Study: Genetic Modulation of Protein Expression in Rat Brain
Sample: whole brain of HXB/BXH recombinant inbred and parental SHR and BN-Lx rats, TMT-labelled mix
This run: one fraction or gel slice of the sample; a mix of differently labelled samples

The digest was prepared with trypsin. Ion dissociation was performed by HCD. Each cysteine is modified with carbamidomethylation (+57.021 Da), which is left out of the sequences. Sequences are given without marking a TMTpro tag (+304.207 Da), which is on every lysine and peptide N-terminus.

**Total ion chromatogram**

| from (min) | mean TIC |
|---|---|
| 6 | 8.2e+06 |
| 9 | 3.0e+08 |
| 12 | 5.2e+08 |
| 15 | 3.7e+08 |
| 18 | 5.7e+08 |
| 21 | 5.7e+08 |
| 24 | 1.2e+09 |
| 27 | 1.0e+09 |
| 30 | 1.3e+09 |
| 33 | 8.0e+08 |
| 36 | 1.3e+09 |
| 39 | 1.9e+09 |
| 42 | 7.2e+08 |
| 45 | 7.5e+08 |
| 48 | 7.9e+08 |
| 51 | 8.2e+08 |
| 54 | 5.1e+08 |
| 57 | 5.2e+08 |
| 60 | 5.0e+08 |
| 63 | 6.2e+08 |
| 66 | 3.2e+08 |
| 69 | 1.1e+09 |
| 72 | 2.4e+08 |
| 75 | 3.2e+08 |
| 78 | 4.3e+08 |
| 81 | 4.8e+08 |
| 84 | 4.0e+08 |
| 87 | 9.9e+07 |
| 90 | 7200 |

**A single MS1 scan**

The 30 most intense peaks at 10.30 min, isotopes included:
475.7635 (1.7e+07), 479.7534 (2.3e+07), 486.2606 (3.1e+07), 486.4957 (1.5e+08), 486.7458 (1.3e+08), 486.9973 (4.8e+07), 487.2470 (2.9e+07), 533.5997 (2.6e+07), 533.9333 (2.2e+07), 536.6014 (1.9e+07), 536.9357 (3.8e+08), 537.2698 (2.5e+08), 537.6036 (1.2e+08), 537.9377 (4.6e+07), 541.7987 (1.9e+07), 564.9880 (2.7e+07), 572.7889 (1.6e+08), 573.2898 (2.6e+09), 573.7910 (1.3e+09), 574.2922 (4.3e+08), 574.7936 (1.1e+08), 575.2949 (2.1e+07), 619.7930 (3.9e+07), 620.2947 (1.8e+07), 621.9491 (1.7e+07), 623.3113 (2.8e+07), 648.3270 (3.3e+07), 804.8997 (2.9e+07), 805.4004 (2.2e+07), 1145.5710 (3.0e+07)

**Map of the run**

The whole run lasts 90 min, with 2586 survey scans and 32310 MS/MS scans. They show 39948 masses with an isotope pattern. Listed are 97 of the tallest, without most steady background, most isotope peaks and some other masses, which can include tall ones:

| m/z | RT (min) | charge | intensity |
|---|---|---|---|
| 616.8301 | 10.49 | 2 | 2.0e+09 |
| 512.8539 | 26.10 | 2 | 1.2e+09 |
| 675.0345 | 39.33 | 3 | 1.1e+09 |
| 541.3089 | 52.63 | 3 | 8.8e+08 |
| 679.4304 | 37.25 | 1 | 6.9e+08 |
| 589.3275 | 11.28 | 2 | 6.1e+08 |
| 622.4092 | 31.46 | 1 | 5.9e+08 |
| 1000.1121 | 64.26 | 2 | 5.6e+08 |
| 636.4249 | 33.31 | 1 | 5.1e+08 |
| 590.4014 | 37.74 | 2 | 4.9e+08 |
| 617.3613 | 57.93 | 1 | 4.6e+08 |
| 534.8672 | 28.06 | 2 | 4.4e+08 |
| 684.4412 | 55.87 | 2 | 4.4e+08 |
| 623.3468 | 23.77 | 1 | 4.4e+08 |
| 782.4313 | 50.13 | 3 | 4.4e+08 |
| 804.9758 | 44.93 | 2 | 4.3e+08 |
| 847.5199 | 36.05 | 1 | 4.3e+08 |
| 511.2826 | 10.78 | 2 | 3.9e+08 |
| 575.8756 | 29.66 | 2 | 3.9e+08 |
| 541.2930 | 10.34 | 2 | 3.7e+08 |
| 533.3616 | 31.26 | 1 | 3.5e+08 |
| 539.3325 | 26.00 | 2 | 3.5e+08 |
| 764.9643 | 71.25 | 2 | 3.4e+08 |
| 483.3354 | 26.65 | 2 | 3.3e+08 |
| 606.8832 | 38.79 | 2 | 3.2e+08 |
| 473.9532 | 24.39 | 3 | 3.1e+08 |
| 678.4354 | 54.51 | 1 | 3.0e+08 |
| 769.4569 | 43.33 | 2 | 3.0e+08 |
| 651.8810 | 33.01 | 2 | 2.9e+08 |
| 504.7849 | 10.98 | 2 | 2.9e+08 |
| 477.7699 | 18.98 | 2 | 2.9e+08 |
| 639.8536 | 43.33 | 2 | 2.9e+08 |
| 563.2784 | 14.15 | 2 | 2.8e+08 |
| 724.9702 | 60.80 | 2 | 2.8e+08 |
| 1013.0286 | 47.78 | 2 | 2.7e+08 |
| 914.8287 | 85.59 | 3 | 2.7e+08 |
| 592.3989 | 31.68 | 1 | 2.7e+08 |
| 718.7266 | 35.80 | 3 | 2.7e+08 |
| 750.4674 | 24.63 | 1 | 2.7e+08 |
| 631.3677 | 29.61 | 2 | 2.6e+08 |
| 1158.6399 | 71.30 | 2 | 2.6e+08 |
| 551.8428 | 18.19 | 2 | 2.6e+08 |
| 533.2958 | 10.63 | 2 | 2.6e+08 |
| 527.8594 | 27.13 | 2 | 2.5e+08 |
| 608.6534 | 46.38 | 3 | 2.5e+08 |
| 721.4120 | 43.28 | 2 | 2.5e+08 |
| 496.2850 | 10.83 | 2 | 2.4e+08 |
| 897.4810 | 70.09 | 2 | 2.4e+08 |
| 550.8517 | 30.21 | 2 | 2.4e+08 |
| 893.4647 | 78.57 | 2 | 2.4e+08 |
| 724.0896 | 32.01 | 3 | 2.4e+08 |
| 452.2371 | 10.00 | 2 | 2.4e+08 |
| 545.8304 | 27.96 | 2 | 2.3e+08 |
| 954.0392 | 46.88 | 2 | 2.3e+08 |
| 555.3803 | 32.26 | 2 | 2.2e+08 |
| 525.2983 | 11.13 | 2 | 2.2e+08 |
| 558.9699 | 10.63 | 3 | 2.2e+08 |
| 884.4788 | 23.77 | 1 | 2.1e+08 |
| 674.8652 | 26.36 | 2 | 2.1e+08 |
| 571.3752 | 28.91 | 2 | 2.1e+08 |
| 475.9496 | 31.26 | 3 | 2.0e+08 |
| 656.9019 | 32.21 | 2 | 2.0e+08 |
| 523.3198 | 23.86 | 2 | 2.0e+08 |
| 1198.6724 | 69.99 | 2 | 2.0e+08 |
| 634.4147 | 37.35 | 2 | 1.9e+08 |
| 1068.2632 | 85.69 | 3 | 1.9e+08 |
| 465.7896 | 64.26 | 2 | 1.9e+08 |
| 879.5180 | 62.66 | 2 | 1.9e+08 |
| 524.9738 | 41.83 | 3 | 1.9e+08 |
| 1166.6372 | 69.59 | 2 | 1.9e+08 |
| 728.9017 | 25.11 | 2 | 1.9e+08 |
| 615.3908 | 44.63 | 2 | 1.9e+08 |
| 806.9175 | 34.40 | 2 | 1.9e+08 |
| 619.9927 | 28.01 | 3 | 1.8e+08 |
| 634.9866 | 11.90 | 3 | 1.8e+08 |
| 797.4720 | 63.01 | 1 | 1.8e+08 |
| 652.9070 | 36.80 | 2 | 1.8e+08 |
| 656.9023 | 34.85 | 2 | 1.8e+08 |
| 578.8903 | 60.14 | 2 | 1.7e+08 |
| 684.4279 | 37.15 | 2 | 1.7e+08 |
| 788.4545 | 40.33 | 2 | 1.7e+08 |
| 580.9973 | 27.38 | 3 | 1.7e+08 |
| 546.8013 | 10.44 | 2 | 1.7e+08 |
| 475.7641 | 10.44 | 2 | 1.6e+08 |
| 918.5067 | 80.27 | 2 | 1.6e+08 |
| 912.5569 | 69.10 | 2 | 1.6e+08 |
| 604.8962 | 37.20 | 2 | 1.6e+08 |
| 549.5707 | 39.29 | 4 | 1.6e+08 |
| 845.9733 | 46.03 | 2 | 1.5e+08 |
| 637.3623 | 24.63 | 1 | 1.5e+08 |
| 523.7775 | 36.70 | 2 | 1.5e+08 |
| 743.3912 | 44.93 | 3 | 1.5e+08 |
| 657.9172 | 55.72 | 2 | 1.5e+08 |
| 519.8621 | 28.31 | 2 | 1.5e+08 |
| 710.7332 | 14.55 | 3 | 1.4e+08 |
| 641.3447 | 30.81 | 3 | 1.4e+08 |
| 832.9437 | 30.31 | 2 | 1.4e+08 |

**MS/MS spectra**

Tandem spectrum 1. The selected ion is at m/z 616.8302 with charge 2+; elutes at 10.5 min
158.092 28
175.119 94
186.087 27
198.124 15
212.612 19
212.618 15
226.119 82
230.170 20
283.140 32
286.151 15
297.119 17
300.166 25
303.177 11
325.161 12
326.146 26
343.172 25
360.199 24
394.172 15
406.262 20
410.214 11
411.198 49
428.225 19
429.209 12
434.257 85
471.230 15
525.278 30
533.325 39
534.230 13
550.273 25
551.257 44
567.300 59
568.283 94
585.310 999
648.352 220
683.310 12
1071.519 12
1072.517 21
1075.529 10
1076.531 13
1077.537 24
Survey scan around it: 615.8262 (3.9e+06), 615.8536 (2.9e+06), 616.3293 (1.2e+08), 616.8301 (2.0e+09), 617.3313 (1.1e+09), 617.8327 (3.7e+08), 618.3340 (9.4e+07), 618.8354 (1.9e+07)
Top candidate: EVDPQGQR
Confidence in the match: 0.99
Source protein: Dynamin-1 (Dnm1, P21575)
What each peak is:
158.092 28 y1-NH3
175.119 94 y1
186.087 27 internal-QG
198.124 15 internal-PQ-CO
212.612 19 ?
212.618 15 ?
226.119 82 internal-PQ
230.170 20 ?
283.140 32 internal-PQG
286.151 15 y2-NH3
297.119 17 ?
300.166 25 ?
303.177 11 y2
325.161 12 ?
326.146 26 ?
343.172 25 y3-NH3
360.199 24 y3
394.172 15 ?
406.262 20 a1
410.214 11 ?
411.198 49 internal-PQGQ
428.225 19 ?
429.209 12 ?
434.257 85 b1
471.230 15 y4-NH3
525.278 30 ?
533.325 39 b2
534.230 13 ?
550.273 25 ?
551.257 44 ?
567.300 59 ?
568.283 94 y5-NH3
585.310 999 y5
648.352 220 b3
683.310 12 y6-NH3
1071.519 12 ?
1072.517 21 ?
1075.529 10 ?
1076.531 13 ?
1077.537 24 ?

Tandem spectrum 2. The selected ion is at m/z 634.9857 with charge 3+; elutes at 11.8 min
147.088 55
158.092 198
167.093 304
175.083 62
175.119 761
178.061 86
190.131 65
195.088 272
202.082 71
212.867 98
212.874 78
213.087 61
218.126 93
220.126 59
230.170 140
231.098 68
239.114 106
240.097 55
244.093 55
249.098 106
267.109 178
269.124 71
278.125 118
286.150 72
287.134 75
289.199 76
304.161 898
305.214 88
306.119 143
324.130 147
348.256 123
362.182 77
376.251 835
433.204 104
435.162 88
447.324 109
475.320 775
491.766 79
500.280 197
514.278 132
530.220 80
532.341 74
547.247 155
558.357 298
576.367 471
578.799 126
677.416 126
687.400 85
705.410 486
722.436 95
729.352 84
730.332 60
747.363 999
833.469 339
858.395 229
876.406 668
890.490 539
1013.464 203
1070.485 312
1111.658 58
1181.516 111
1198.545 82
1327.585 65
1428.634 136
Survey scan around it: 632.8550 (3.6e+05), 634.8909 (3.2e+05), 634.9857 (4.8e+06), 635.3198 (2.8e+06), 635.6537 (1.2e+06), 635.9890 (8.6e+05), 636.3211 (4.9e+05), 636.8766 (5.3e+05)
Top candidate: AVTEQGHELSNEER
Confidence in the match: 0.99
Source protein: 14-3-3 protein beta/alpha (Ywhab, P35213)
What each peak is:
147.088 55 ?
158.092 198 y1-NH3
167.093 304 internal-GH-CO
175.083 62 ?
175.119 761 y1
178.061 86 ?
190.131 65 ?
195.088 272 internal-GH
202.082 71 internal-SN
212.867 98 ?
212.874 78 ?
213.087 61 internal-TE-H2O
218.126 93 ?
220.126 59 ?
230.170 140 ?
231.098 68 internal-TE
239.114 106 internal-HE-CO
240.097 55 ?
244.093 55 internal-NE
249.098 106 internal-HE-H2O
267.109 178 internal-HE
269.124 71 ?
278.125 118 ?
286.150 72 y2-H2O
287.134 75 y2-NH3
289.199 76 ?
304.161 898 y2
305.214 88 intact tag
306.119 143 internal-GHE-H2O
324.130 147 internal-GHE
348.256 123 a1
362.182 77 ?
376.251 835 b1
433.204 104 y3
435.162 88 ?
447.324 109 a2
475.320 775 b2
491.766 79 ?
500.280 197 ?
514.278 132 b7^2
530.220 80 y4-NH3
532.341 74 ?
547.247 155 y4
558.357 298 b3-H2O
576.367 471 b3
578.799 126 b8^2
677.416 126 a4
687.400 85 b4-H2O
705.410 486 b4
722.436 95 ?
729.352 84 y6-H2O
730.332 60 y6-NH3
747.363 999 y6
833.469 339 b5
858.395 229 y7-H2O
876.406 668 y7
890.490 539 b6
1013.464 203 y8
1070.485 312 y9
1111.658 58 ?
1181.516 111 y10-NH3
1198.545 82 y10
1327.585 65 y11
1428.634 136 y12

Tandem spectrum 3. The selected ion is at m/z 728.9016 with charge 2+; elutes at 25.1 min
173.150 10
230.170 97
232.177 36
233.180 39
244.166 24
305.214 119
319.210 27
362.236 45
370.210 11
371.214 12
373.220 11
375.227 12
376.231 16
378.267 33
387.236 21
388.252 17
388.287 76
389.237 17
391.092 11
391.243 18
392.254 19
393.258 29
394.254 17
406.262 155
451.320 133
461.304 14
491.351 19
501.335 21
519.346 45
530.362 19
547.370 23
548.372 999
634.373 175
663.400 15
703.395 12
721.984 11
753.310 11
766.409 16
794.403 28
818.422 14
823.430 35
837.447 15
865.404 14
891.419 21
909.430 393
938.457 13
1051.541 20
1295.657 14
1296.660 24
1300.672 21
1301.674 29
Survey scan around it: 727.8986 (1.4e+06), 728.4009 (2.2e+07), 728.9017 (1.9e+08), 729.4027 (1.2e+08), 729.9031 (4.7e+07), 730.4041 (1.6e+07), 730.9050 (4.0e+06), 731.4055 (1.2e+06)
Top candidate: TLDCDPK
Confidence in the match: 0.99
Source protein: Glutamine synthetase (Glul, P09606)
What each peak is:
173.150 10 ?
230.170 97 ?
232.177 36 ?
233.180 39 ?
244.166 24 ?
305.214 119 intact tag
319.210 27 ?
362.236 45 ?
370.210 11 ?
371.214 12 ?
373.220 11 ?
375.227 12 ?
376.231 16 ?
378.267 33 a1
387.236 21 ?
388.252 17 ?
388.287 76 ?
389.237 17 ?
391.092 11 internal-DCD
391.243 18 ?
392.254 19 ?
393.258 29 ?
394.254 17 ?
406.262 155 b1
451.320 133 y1
461.304 14 ?
491.351 19 a2
501.335 21 b2-H2O
519.346 45 b2
530.362 19 y2-H2O
547.370 23 ?
548.372 999 y2
634.373 175 b3
663.400 15 y3
703.395 12 ?
721.984 11 ?
753.310 11 ?
766.409 16 a4
794.403 28 b4
818.422 14 ?
823.430 35 y4
837.447 15 ?
865.404 14 ?
891.419 21 b5-H2O
909.430 393 b5
938.457 13 y5
1051.541 20 y6
1295.657 14 ?
1296.660 24 ?
1300.672 21 ?
1301.674 29 ?

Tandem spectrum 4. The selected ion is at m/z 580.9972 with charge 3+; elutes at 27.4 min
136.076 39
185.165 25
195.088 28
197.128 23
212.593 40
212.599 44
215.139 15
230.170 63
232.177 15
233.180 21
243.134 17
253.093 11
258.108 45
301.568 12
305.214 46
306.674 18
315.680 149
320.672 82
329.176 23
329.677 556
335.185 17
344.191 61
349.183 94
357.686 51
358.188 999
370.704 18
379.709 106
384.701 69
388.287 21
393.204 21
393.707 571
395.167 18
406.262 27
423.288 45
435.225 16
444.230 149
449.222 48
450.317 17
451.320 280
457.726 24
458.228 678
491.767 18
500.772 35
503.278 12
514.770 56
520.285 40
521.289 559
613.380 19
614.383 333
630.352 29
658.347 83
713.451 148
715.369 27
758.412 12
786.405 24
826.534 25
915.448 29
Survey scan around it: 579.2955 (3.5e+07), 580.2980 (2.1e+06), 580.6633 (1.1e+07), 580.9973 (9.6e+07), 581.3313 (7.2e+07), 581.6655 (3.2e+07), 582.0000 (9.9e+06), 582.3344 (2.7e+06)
Top candidate: TDHGAEIVYK
Confidence in the match: 0.99
Source protein: Microtubule-associated protein tau (Mapt, P19332)
What each peak is:
136.076 39 immonium Y
185.165 25 ?
195.088 28 internal-HG
197.128 23 ?
212.593 40 ?
212.599 44 ?
215.139 15 internal-EI-CO
230.170 63 ?
232.177 15 ?
233.180 21 ?
243.134 17 internal-EI
253.093 11 internal-DH
258.108 45 internal-GAE
301.568 12 ?
305.214 46 intact tag
306.674 18 ?
315.680 149 ?
320.672 82 b3-H2O^2
329.176 23 ?
329.677 556 b3^2
335.185 17 ?
344.191 61 ?
349.183 94 b4-H2O^2
357.686 51 ?
358.188 999 b4^2
370.704 18 ?
379.709 106 ?
384.701 69 b5-H2O^2
388.287 21 ?
393.204 21 ?
393.707 571 b5^2
395.167 18 internal-HGAE
406.262 27 b1
423.288 45 ?
435.225 16 ?
444.230 149 ?
449.222 48 b6-H2O^2
450.317 17 ?
451.320 280 y1
457.726 24 ?
458.228 678 b6^2
491.767 18 ?
500.772 35 ?
503.278 12 b2-H2O
514.770 56 b7^2
520.285 40 ?
521.289 559 b2
613.380 19 ?
614.383 333 y2
630.352 29 a3
658.347 83 b3
713.451 148 y3
715.369 27 b4
758.412 12 a5
786.405 24 b5
826.534 25 y4
915.448 29 b6

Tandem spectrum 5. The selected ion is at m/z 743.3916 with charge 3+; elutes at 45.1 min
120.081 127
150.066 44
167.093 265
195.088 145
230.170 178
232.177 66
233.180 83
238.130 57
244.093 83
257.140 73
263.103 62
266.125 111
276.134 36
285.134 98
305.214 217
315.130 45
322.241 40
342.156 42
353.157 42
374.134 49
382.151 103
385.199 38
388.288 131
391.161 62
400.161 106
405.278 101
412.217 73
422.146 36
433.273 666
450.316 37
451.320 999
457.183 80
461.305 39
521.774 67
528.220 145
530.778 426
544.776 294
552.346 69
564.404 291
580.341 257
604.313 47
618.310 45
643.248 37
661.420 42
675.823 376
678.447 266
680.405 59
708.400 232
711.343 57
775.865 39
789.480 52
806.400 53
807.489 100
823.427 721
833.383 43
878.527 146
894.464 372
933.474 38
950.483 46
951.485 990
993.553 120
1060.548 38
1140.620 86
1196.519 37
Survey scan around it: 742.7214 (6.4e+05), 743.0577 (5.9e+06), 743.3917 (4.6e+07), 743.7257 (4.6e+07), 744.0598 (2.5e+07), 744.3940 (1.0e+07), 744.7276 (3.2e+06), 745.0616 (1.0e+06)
Top candidate: QFQDAGHFDAENIK
Confidence in the match: 0.99
Source protein: Spectrin alpha chain, non-erythrocytic 1 (Sptan1, P16086)
What each peak is:
120.081 127 immonium F
150.066 44 ?
167.093 265 internal-GH-CO
195.088 145 internal-GH
230.170 178 ?
232.177 66 ?
233.180 83 ?
238.130 57 ?
244.093 83 internal-QD
257.140 73 internal-HF-CO
263.103 62 internal-FD
266.125 111 internal-AGH
276.134 36 internal-FQ
285.134 98 internal-HF
305.214 217 intact tag
315.130 45 internal-QDA
322.241 40 ?
342.156 42 internal-GHF
353.157 42 ?
374.134 49 ?
382.151 103 ?
385.199 38 ?
388.288 131 ?
391.161 62 internal-FQD
400.161 106 internal-HFD
405.278 101 a1
412.217 73 ?
422.146 36 ?
433.273 666 b1
450.316 37 ?
451.320 999 y1
457.183 80 internal-GHFD
461.305 39 ?
521.774 67 ?
528.220 145 ?
530.778 426 ?
544.776 294 b7^2
552.346 69 a2
564.404 291 y2
580.341 257 b2
604.313 47 ?
618.310 45 b8^2
643.248 37 ?
661.420 42 y3-NH3
675.823 376 b9^2
678.447 266 y3
680.405 59 a3
708.400 232 b3
711.343 57 b10^2
775.865 39 b11^2
789.480 52 y4-H2O
806.400 53 b4-NH3
807.489 100 y4
823.427 721 b4
833.383 43 ?
878.527 146 y5
894.464 372 b5
933.474 38 b6-H2O
950.483 46 ?
951.485 990 b6
993.553 120 y6
1060.548 38 ?
1140.620 86 y7
1196.519 37 ?

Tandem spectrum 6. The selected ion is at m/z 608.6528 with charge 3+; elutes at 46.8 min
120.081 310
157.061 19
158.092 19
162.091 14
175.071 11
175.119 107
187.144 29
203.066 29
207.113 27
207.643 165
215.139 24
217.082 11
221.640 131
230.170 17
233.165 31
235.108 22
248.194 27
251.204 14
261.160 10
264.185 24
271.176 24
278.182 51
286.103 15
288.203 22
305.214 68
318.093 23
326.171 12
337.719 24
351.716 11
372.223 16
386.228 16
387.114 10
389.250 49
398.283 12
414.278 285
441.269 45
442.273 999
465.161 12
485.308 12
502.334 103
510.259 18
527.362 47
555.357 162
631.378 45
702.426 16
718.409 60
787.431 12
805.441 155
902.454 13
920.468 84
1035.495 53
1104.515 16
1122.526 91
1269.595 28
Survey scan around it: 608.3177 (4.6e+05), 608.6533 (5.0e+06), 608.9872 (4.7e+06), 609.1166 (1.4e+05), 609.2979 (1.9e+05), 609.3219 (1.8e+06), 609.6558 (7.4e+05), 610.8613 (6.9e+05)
Top candidate: HIFSDDSSELTIR
Confidence in the match: 0.99
Source protein: Neural cell adhesion molecule 1 (Ncam1, P13596)
What each peak is:
120.081 310 immonium F
157.061 19 internal-SS-H2O
158.092 19 y1-NH3
162.091 14 ?
175.071 11 internal-SS
175.119 107 y1
187.144 29 internal-LT-CO
203.066 29 internal-SD
207.113 27 internal-FS-CO
207.643 165 ?
215.139 24 internal-LT
217.082 11 internal-SE
221.640 131 b1^2
230.170 17 ?
233.165 31 internal-IF-CO
235.108 22 internal-FS
248.194 27 ?
251.204 14 ?
261.160 10 internal-IF
264.185 24 ?
271.176 24 y2-NH3
278.182 51 b2^2
286.103 15 ?
288.203 22 y2
305.214 68 intact tag
318.093 23 internal-SDD
326.171 12 ?
337.719 24 ?
351.716 11 b3^2
372.223 16 y3-NH3
386.228 16 b4-H2O^2
387.114 10 ?
389.250 49 y3
398.283 12 ?
414.278 285 a1
441.269 45 ?
442.273 999 b1
465.161 12 internal-FSDD
485.308 12 y4-NH3
502.334 103 y4
510.259 18 b6^2
527.362 47 a2
555.357 162 b2
631.378 45 y5
702.426 16 b3
718.409 60 y6
787.431 12 y7-H2O
805.441 155 y7
902.454 13 y8-H2O
920.468 84 y8
1035.495 53 y9
1104.515 16 y10-H2O
1122.526 91 y10
1269.595 28 y11

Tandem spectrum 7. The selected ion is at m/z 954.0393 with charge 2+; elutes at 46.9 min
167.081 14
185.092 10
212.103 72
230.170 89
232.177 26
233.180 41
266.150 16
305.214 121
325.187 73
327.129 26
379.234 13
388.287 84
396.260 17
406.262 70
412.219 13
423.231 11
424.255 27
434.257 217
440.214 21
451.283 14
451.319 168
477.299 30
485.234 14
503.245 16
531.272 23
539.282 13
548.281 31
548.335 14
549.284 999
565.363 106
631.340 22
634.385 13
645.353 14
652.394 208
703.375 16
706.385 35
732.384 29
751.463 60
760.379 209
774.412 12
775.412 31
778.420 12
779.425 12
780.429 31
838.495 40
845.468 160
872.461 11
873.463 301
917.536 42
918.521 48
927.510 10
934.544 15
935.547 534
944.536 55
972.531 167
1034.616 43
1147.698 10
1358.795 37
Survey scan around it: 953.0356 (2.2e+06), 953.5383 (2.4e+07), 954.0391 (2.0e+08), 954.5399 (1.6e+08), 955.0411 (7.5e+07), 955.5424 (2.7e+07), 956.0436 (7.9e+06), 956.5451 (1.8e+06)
Top candidate: EDPNLVPSVSNK
Confidence in the match: 0.99
Source protein: Cytochrome c oxidase subunit 5B, mitochondrial (Cox5b, P12075)
What each peak is:
167.081 14 internal-PS-H2O
185.092 10 internal-PS
212.103 72 internal-PN
230.170 89 ?
232.177 26 ?
233.180 41 ?
266.150 16 ?
305.214 121 intact tag
325.187 73 internal-PNL
327.129 26 internal-DPN
379.234 13 ?
388.287 84 ?
396.260 17 ?
406.262 70 a1
412.219 13 ?
423.231 11 ?
424.255 27 internal-PNLV
434.257 217 b1
440.214 21 internal-DPNL
451.283 14 ?
451.319 168 y1
477.299 30 ?
485.234 14 internal-PSVSN
503.245 16 ?
531.272 23 b2-H2O
539.282 13 ?
548.281 31 ?
548.335 14 y2-NH3
549.284 999 b2
565.363 106 y2
631.340 22 ?
634.385 13 y3-H2O
645.353 14 ?
652.394 208 y3
703.375 16 ?
706.385 35 ?
732.384 29 a4
751.463 60 y4
760.379 209 b4
774.412 12 ?
775.412 31 ?
778.420 12 ?
779.425 12 ?
780.429 31 ?
838.495 40 y5
845.468 160 a5
872.461 11 ?
873.463 301 b5
917.536 42 y6-H2O
918.521 48 y6-NH3
927.510 10 ?
934.544 15 ?
935.547 534 y6
944.536 55 a6
972.531 167 b6
1034.616 43 y7
1147.698 10 y8
1358.795 37 y10

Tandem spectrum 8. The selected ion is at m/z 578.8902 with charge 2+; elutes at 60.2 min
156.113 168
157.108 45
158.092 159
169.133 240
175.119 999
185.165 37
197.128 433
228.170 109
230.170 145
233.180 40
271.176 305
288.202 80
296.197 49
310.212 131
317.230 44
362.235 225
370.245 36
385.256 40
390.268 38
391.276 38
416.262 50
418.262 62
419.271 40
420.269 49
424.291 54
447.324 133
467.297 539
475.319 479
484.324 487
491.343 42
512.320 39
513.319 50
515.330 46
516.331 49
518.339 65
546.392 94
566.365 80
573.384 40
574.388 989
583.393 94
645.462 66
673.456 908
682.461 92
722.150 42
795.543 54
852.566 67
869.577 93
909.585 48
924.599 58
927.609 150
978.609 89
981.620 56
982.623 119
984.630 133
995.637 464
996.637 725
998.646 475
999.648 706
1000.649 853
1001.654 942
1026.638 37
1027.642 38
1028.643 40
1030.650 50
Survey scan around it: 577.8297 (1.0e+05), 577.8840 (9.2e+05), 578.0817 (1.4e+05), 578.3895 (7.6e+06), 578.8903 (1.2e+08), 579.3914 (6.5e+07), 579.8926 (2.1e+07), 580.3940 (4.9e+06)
Top candidate: GLVVPVIR
Confidence in the match: 0.99
Source protein: Dihydrolipoyllysine-residue succinyltransferase component of 2-oxoglutarate dehydrogenase complex, mitochondrial (Dlst, Q01205)
What each peak is:
156.113 168 ?
157.108 45 y1-H2O
158.092 159 y1-NH3
169.133 240 internal-VP-CO
175.119 999 y1
185.165 37 ?
197.128 433 internal-VP
228.170 109 ?
230.170 145 ?
233.180 40 ?
271.176 305 y2-NH3
288.202 80 y2
296.197 49 internal-VVP
310.212 131 internal-PVI
317.230 44 ?
362.235 225 b1
370.245 36 y3-NH3
385.256 40 ?
390.268 38 ?
391.276 38 ?
416.262 50 ?
418.262 62 ?
419.271 40 ?
420.269 49 ?
424.291 54 ?
447.324 133 a2
467.297 539 y4-NH3
475.319 479 b2
484.324 487 y4
491.343 42 ?
512.320 39 ?
513.319 50 ?
515.330 46 ?
516.331 49 ?
518.339 65 ?
546.392 94 a3
566.365 80 y5-NH3
573.384 40 ?
574.388 989 b3
583.393 94 y5
645.462 66 a4
673.456 908 b4
682.461 92 y6
722.150 42 ?
795.543 54 y7
852.566 67 ?
869.577 93 b6
909.585 48 ?
924.599 58 ?
927.609 150 ?
978.609 89 ?
981.620 56 ?
982.623 119 ?
984.630 133 ?
995.637 464 ?
996.637 725 ?
998.646 475 ?
999.648 706 ?
1000.649 853 ?
1001.654 942 ?
1026.638 37 ?
1027.642 38 ?
1028.643 40 ?
1030.650 50 ?

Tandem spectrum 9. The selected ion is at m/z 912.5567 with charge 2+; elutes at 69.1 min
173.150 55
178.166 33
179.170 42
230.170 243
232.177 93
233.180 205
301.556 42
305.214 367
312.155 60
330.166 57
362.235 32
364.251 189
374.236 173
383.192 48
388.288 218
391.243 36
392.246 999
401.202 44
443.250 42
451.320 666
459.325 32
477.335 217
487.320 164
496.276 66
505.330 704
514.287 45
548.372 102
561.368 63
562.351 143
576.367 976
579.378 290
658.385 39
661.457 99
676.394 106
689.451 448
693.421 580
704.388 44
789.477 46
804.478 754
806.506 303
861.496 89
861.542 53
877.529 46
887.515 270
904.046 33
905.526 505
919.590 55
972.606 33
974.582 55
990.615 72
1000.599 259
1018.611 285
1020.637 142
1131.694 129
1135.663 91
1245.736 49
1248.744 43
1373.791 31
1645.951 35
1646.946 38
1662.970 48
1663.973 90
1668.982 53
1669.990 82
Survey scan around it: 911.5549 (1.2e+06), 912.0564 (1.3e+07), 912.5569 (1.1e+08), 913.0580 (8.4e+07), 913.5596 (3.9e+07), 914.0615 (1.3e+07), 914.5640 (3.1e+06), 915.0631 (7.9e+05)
Top candidate: VTALIESLNQK
Confidence in the match: 0.99
Source protein: DnaJ (Hsp40) homolog, subfamily B, member 12 (Dnajb12, Q5FVC4)
What each peak is:
173.150 55 ?
178.166 33 ?
179.170 42 ?
230.170 243 ?
232.177 93 ?
233.180 205 ?
301.556 42 ?
305.214 367 intact tag
312.155 60 internal-IES-H2O
330.166 57 internal-IES
362.235 32 ?
364.251 189 ?
374.236 173 ?
383.192 48 ?
388.288 218 ?
391.243 36 ?
392.246 999 ?
401.202 44 ?
443.250 42 internal-LIES
451.320 666 y1
459.325 32 ?
477.335 217 a2
487.320 164 b2-H2O
496.276 66 ?
505.330 704 b2
514.287 45 ?
548.372 102 a3
561.368 63 y2-H2O
562.351 143 y2-NH3
576.367 976 b3
579.378 290 y2
658.385 39 ?
661.457 99 a4
676.394 106 y3-NH3
689.451 448 b4
693.421 580 y3
704.388 44 ?
789.477 46 y4-NH3
804.478 754 ?
806.506 303 y4
861.496 89 ?
861.542 53 ?
877.529 46 ?
887.515 270 ?
904.046 33 precursor-NH3^2
905.526 505 ?
919.590 55 ?
972.606 33 ?
974.582 55 ?
990.615 72 a7
1000.599 259 b7-H2O
1018.611 285 b7
1020.637 142 ?
1131.694 129 b8
1135.663 91 y7
1245.736 49 b9
1248.744 43 y8
1373.791 31 b10
1645.951 35 ?
1646.946 38 ?
1662.970 48 ?
1663.973 90 ?
1668.982 53 ?
1669.990 82 ?

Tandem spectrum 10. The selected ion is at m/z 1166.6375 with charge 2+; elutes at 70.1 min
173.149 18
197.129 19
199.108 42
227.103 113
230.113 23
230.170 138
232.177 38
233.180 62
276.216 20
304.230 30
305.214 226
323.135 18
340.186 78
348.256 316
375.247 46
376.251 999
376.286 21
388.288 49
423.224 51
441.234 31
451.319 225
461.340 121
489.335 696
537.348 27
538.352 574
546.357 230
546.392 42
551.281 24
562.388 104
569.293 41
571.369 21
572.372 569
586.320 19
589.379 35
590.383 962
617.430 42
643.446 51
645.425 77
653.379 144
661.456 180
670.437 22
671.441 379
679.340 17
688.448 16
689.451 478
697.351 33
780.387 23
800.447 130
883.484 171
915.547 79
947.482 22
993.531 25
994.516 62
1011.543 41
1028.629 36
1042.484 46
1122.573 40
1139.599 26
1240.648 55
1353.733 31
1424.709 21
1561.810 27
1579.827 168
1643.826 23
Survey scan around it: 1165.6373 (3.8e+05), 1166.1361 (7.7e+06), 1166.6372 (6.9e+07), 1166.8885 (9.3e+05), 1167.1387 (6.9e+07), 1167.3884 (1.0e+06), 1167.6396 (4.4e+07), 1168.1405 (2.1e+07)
Top candidate: ALTVPELTQQM[Oxidation]FDSK
Confidence in the match: 0.99
Source protein: Tubulin beta-2A chain (Tubb2a, P85108) (or a close relative)
What each peak is:
173.149 18 ?
197.129 19 internal-VP
199.108 42 internal-PE-CO
227.103 113 internal-PE
230.113 23 internal-TQ
230.170 138 ?
232.177 38 ?
233.180 62 ?
276.216 20 ?
304.230 30 ?
305.214 226 intact tag
323.135 18 ?
340.186 78 internal-PEL
348.256 316 a1
375.247 46 ?
376.251 999 b1
376.286 21 ?
388.288 49 ?
423.224 51 ?
441.234 31 internal-PELT
451.319 225 y1
461.340 121 a2
489.335 696 b2
537.348 27 ?
538.352 574 y2
546.357 230 ?
546.392 42 ?
551.281 24 ?
562.388 104 a3
569.293 41 internal-PELTQ
571.369 21 ?
572.372 569 b3-H2O
586.320 19 ?
589.379 35 ?
590.383 962 b3
617.430 42 ?
643.446 51 ?
645.425 77 ?
653.379 144 y3
661.456 180 a4
670.437 22 ?
671.441 379 b4-H2O
679.340 17 ?
688.448 16 ?
689.451 478 b4
697.351 33 internal-PELTQQ
780.387 23 ?
800.447 130 y4
883.484 171 y5-CH4SO
915.547 79 b6
947.482 22 y5
993.531 25 ?
994.516 62 ?
1011.543 41 y6-CH4SO
1028.629 36 b7
1042.484 46 ?
1122.573 40 ?
1139.599 26 y7-CH4SO
1240.648 55 y8-CH4SO
1353.733 31 y9-CH4SO
1424.709 21 ?
1561.810 27 ?
1579.827 168 y11-CH4SO
1643.826 23 y11

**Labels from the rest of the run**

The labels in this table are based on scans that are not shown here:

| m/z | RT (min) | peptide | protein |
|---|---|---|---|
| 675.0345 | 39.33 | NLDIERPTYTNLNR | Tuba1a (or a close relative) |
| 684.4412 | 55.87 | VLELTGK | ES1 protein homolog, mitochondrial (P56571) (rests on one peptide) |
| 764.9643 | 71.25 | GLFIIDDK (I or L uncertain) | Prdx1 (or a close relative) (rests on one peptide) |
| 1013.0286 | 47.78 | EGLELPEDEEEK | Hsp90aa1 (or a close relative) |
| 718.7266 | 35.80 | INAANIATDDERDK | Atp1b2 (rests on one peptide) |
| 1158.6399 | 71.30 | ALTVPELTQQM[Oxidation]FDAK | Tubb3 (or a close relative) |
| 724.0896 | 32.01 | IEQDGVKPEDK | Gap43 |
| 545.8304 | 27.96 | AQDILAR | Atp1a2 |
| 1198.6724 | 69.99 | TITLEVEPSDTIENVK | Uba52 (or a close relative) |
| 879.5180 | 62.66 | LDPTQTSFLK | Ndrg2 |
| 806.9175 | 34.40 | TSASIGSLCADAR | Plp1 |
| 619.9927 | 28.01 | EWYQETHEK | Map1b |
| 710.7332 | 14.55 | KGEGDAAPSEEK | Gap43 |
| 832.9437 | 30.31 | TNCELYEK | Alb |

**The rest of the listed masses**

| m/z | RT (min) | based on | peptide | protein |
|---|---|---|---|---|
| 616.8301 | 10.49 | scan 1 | EVDPQGQR | Dnm1 |
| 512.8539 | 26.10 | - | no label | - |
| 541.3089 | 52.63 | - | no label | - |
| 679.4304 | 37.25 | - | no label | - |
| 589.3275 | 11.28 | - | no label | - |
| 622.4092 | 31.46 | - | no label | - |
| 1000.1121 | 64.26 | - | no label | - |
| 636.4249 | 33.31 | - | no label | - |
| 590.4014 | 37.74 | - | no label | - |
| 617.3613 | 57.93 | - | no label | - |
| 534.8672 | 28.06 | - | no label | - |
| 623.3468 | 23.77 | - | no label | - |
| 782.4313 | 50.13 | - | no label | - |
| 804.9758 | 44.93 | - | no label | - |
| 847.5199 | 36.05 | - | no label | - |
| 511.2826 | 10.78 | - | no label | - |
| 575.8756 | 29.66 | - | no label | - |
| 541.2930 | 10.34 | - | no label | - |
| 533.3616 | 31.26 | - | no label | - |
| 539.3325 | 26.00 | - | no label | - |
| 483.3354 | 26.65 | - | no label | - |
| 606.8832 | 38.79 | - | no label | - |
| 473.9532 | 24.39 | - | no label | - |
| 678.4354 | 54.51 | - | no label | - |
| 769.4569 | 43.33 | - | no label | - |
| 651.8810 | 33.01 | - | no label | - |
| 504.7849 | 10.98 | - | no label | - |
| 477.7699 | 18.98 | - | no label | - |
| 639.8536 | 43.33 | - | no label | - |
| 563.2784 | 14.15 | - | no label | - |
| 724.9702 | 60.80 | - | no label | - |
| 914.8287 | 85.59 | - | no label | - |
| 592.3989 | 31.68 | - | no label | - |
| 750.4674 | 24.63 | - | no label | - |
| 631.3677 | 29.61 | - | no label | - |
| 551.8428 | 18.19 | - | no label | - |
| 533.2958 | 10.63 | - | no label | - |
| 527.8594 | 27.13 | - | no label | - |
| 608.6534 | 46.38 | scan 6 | HIFSDDSSELTIR | Ncam1 |
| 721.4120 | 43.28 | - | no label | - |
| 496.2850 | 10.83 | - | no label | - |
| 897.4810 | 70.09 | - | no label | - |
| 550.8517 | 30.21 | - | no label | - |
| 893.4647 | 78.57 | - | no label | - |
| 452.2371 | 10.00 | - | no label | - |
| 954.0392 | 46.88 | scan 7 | EDPNLVPSVSNK | Cox5b |
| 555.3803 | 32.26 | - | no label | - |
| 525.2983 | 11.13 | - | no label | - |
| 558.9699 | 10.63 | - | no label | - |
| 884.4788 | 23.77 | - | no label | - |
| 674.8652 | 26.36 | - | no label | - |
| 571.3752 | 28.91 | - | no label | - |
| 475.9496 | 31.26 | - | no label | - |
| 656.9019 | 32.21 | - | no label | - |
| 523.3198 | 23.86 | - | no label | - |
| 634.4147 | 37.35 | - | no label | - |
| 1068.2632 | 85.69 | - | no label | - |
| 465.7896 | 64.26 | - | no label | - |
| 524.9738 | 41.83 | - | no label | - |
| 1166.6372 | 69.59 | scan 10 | ALTVPELTQQM[Oxidation]FDSK | Tubb2a (or a close relative) |
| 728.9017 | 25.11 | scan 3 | TLDCDPK | Glul |
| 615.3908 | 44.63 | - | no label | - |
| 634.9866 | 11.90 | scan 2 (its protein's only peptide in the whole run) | AVTEQGHELSNEER | Ywhab (rests on one peptide) |
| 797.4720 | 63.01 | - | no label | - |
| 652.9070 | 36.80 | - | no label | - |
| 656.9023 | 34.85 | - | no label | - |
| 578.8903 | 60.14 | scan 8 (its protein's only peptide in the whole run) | GLVVPVIR | Dlst (rests on one peptide) |
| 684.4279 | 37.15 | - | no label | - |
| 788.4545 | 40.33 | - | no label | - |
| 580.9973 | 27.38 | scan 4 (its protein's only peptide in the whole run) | TDHGAEIVYK | Mapt (rests on one peptide) |
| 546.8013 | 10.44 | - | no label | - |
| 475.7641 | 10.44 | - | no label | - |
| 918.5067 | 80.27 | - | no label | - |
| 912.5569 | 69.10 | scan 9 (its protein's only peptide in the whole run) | VTALIESLNQK | Dnajb12 (rests on one peptide) |
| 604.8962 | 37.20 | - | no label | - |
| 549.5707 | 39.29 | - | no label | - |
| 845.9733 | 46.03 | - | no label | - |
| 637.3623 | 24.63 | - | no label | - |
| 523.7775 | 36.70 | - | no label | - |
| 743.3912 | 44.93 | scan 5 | QFQDAGHFDAENIK | Sptan1 |
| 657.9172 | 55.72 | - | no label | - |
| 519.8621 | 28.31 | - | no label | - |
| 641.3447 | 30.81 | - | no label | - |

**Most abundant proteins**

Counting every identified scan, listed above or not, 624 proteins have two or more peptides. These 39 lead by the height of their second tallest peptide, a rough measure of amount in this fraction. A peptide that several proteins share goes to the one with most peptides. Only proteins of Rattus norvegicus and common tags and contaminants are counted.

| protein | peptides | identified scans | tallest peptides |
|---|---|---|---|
| Neural cell adhesion molecule 1 (Ncam1, P13596) | 6 | 20 | 2.6e+09 2.5e+08 4.0e+07 |
| Spectrin alpha chain, non-erythrocytic 1 (Sptan1, P16086) | 18 | 41 | 1.7e+08 1.5e+08 1.3e+08 |
| Neuromodulin (Gap43, P07936) | 3 | 13 | 2.4e+08 1.4e+08 7.3e+06 |
| Isoform 3 of Tropomyosin alpha-3 chain (Tpm3, Q63610-3) (or a close relative) | 4 | 10 | 1.4e+08 1.4e+08 8.5e+07 |
| ATP synthase F(1) complex catalytic subunit beta, mitochondrial (Atp5f1b, P10719) | 5 | 26 | 3.2e+08 1.1e+08 7.2e+06 |
| Calcium/calmodulin-dependent protein kinase type II subunit alpha (Camk2a, P11275) | 5 | 11 | 2.4e+08 1.0e+08 4.0e+07 |
| Isoform 4 of Tropomyosin alpha-1 chain (Tpm1, P04692-4) (or a close relative) | 2 | 6 | 1.0e+08 1.0e+08 |
| Tubulin beta-3 chain (Tubb3, Q4QRB4) | 10 | 39 | 2.6e+08 8.5e+07 8.1e+06 |
| Neurofilament medium polypeptide (Nefm, P12839) | 7 | 11 | 1.5e+08 8.3e+07 4.1e+06 |
| Solute carrier family 12 member 5 (Slc12a5, Q63633) | 3 | 14 | 1.2e+08 8.1e+07 6.0e+06 |
| Fructose-bisphosphate aldolase C (Aldoc, P09117) | 7 | 12 | 7.7e+07 7.6e+07 1.6e+07 |
| Tubulin alpha-1A chain (Tuba1a, P68370) (or a close relative) | 7 | 42 | 1.1e+09 7.2e+07 1.1e+07 |
| Microtubule-associated protein 2 (Map2, P15146) | 8 | 20 | 6.7e+07 6.4e+07 3.5e+07 |
| Albumin (Alb, P02770) | 11 | 23 | 1.4e+08 6.2e+07 2.9e+07 |
| Heat shock protein HSP 90-alpha (Hsp90aa1, P82995) | 7 | 16 | 2.7e+08 5.8e+07 6.8e+06 |
| Microtubule-associated protein 1A (Map1a, P34926) | 9 | 12 | 6.0e+07 5.7e+07 2.0e+07 |
| ATP synthase F(1) complex subunit alpha, mitochondrial (Atp5f1a, P15999) | 7 | 15 | 1.6e+08 5.5e+07 2.9e+07 |
| Spectrin beta chain (Sptbn1, A6JQC5) | 12 | 23 | 5.1e+07 4.7e+07 1.6e+07 |
| Ras-related protein Rab-7a (Rab7a, P09527) | 4 | 13 | 6.7e+07 4.5e+07 7.1e+06 |
| Cysteine and glycine-rich protein 1 (Csrp1, P47875) | 2 | 4 | 5.0e+07 4.5e+07 |
| Endophilin-A1 (Sh3gl2, O35179) | 3 | 8 | 4.8e+07 4.4e+07 1.6e+06 |
| Dynamin-1 (Dnm1, P21575) | 8 | 13 | 2.0e+09 4.0e+07 3.1e+07 |
| Succinyl-CoA:3-ketoacid coenzyme A transferase 1, mitochondrial (Oxct1, B2GV06) | 3 | 5 | 4.9e+07 3.9e+07 1.1e+06 |
| Actin, cytoplasmic 1 (Actb, P60711) | 11 | 45 | 4.5e+08 3.4e+07 1.2e+07 |
| Cytoplasmic dynein 1 heavy chain 1 (Dync1h1, P38650) | 13 | 22 | 8.2e+07 3.4e+07 1.7e+07 |
| Dihydrolipoyl dehydrogenase, mitochondrial (Dld, Q6P6R2) | 4 | 8 | 5.7e+07 3.3e+07 3.0e+07 |
| Sodium/potassium-transporting ATPase subunit alpha-2 (Atp1a2, P06686) | 4 | 15 | 2.3e+08 3.2e+07 6.0e+06 |
| SERPINE1 mRNA-binding protein 1 (Serbp1, Q6AXS5) | 4 | 7 | 5.7e+07 3.1e+07 2.6e+07 |
| Myelin proteolipid protein (Plp1, P60203) | 2 | 19 | 1.9e+08 3.0e+07 |
| Neurofilament light polypeptide (Nefl, P19527) | 7 | 20 | 4.2e+07 2.9e+07 1.8e+07 |
| Pyruvate dehydrogenase E1 component subunit alpha, somatic form, mitochondrial (Pdha1, P26284) | 5 | 8 | 3.9e+07 2.9e+07 1.8e+06 |
| A-type potassium channel modulatory protein DPP6 (Dpp6, P46101) | 6 | 11 | 4.5e+07 2.8e+07 2.7e+07 |
| Ubiquitin-ribosomal protein eL40 fusion protein (Uba52, P62986) (or a close relative) | 2 | 27 | 2.0e+08 2.7e+07 |
| Disks large homolog 2 (Dlg2, Q63622) | 3 | 8 | 3.3e+07 2.7e+07 1.4e+07 |
| Small ribosomal subunit protein uS3 (Rps3, P62909) | 2 | 5 | 2.8e+07 2.7e+07 |
| Plasma membrane calcium-transporting ATPase 2 (Atp2b2, P11506) | 7 | 18 | 4.5e+07 2.6e+07 2.4e+07 |
| Syntaxin-binding protein 1 (Stxbp1, P61765) | 4 | 10 | 4.2e+07 2.5e+07 4.3e+06 |
| WD repeat-containing protein 1 (Wdr1, Q5RKI0) | 4 | 12 | 3.6e+07 2.3e+07 1.5e+07 |
| Isocitrate dehydrogenase [NAD] subunit alpha, mitochondrial (Idh3a, Q99NA5) | 4 | 9 | 4.1e+07 2.3e+07 1.5e+07 |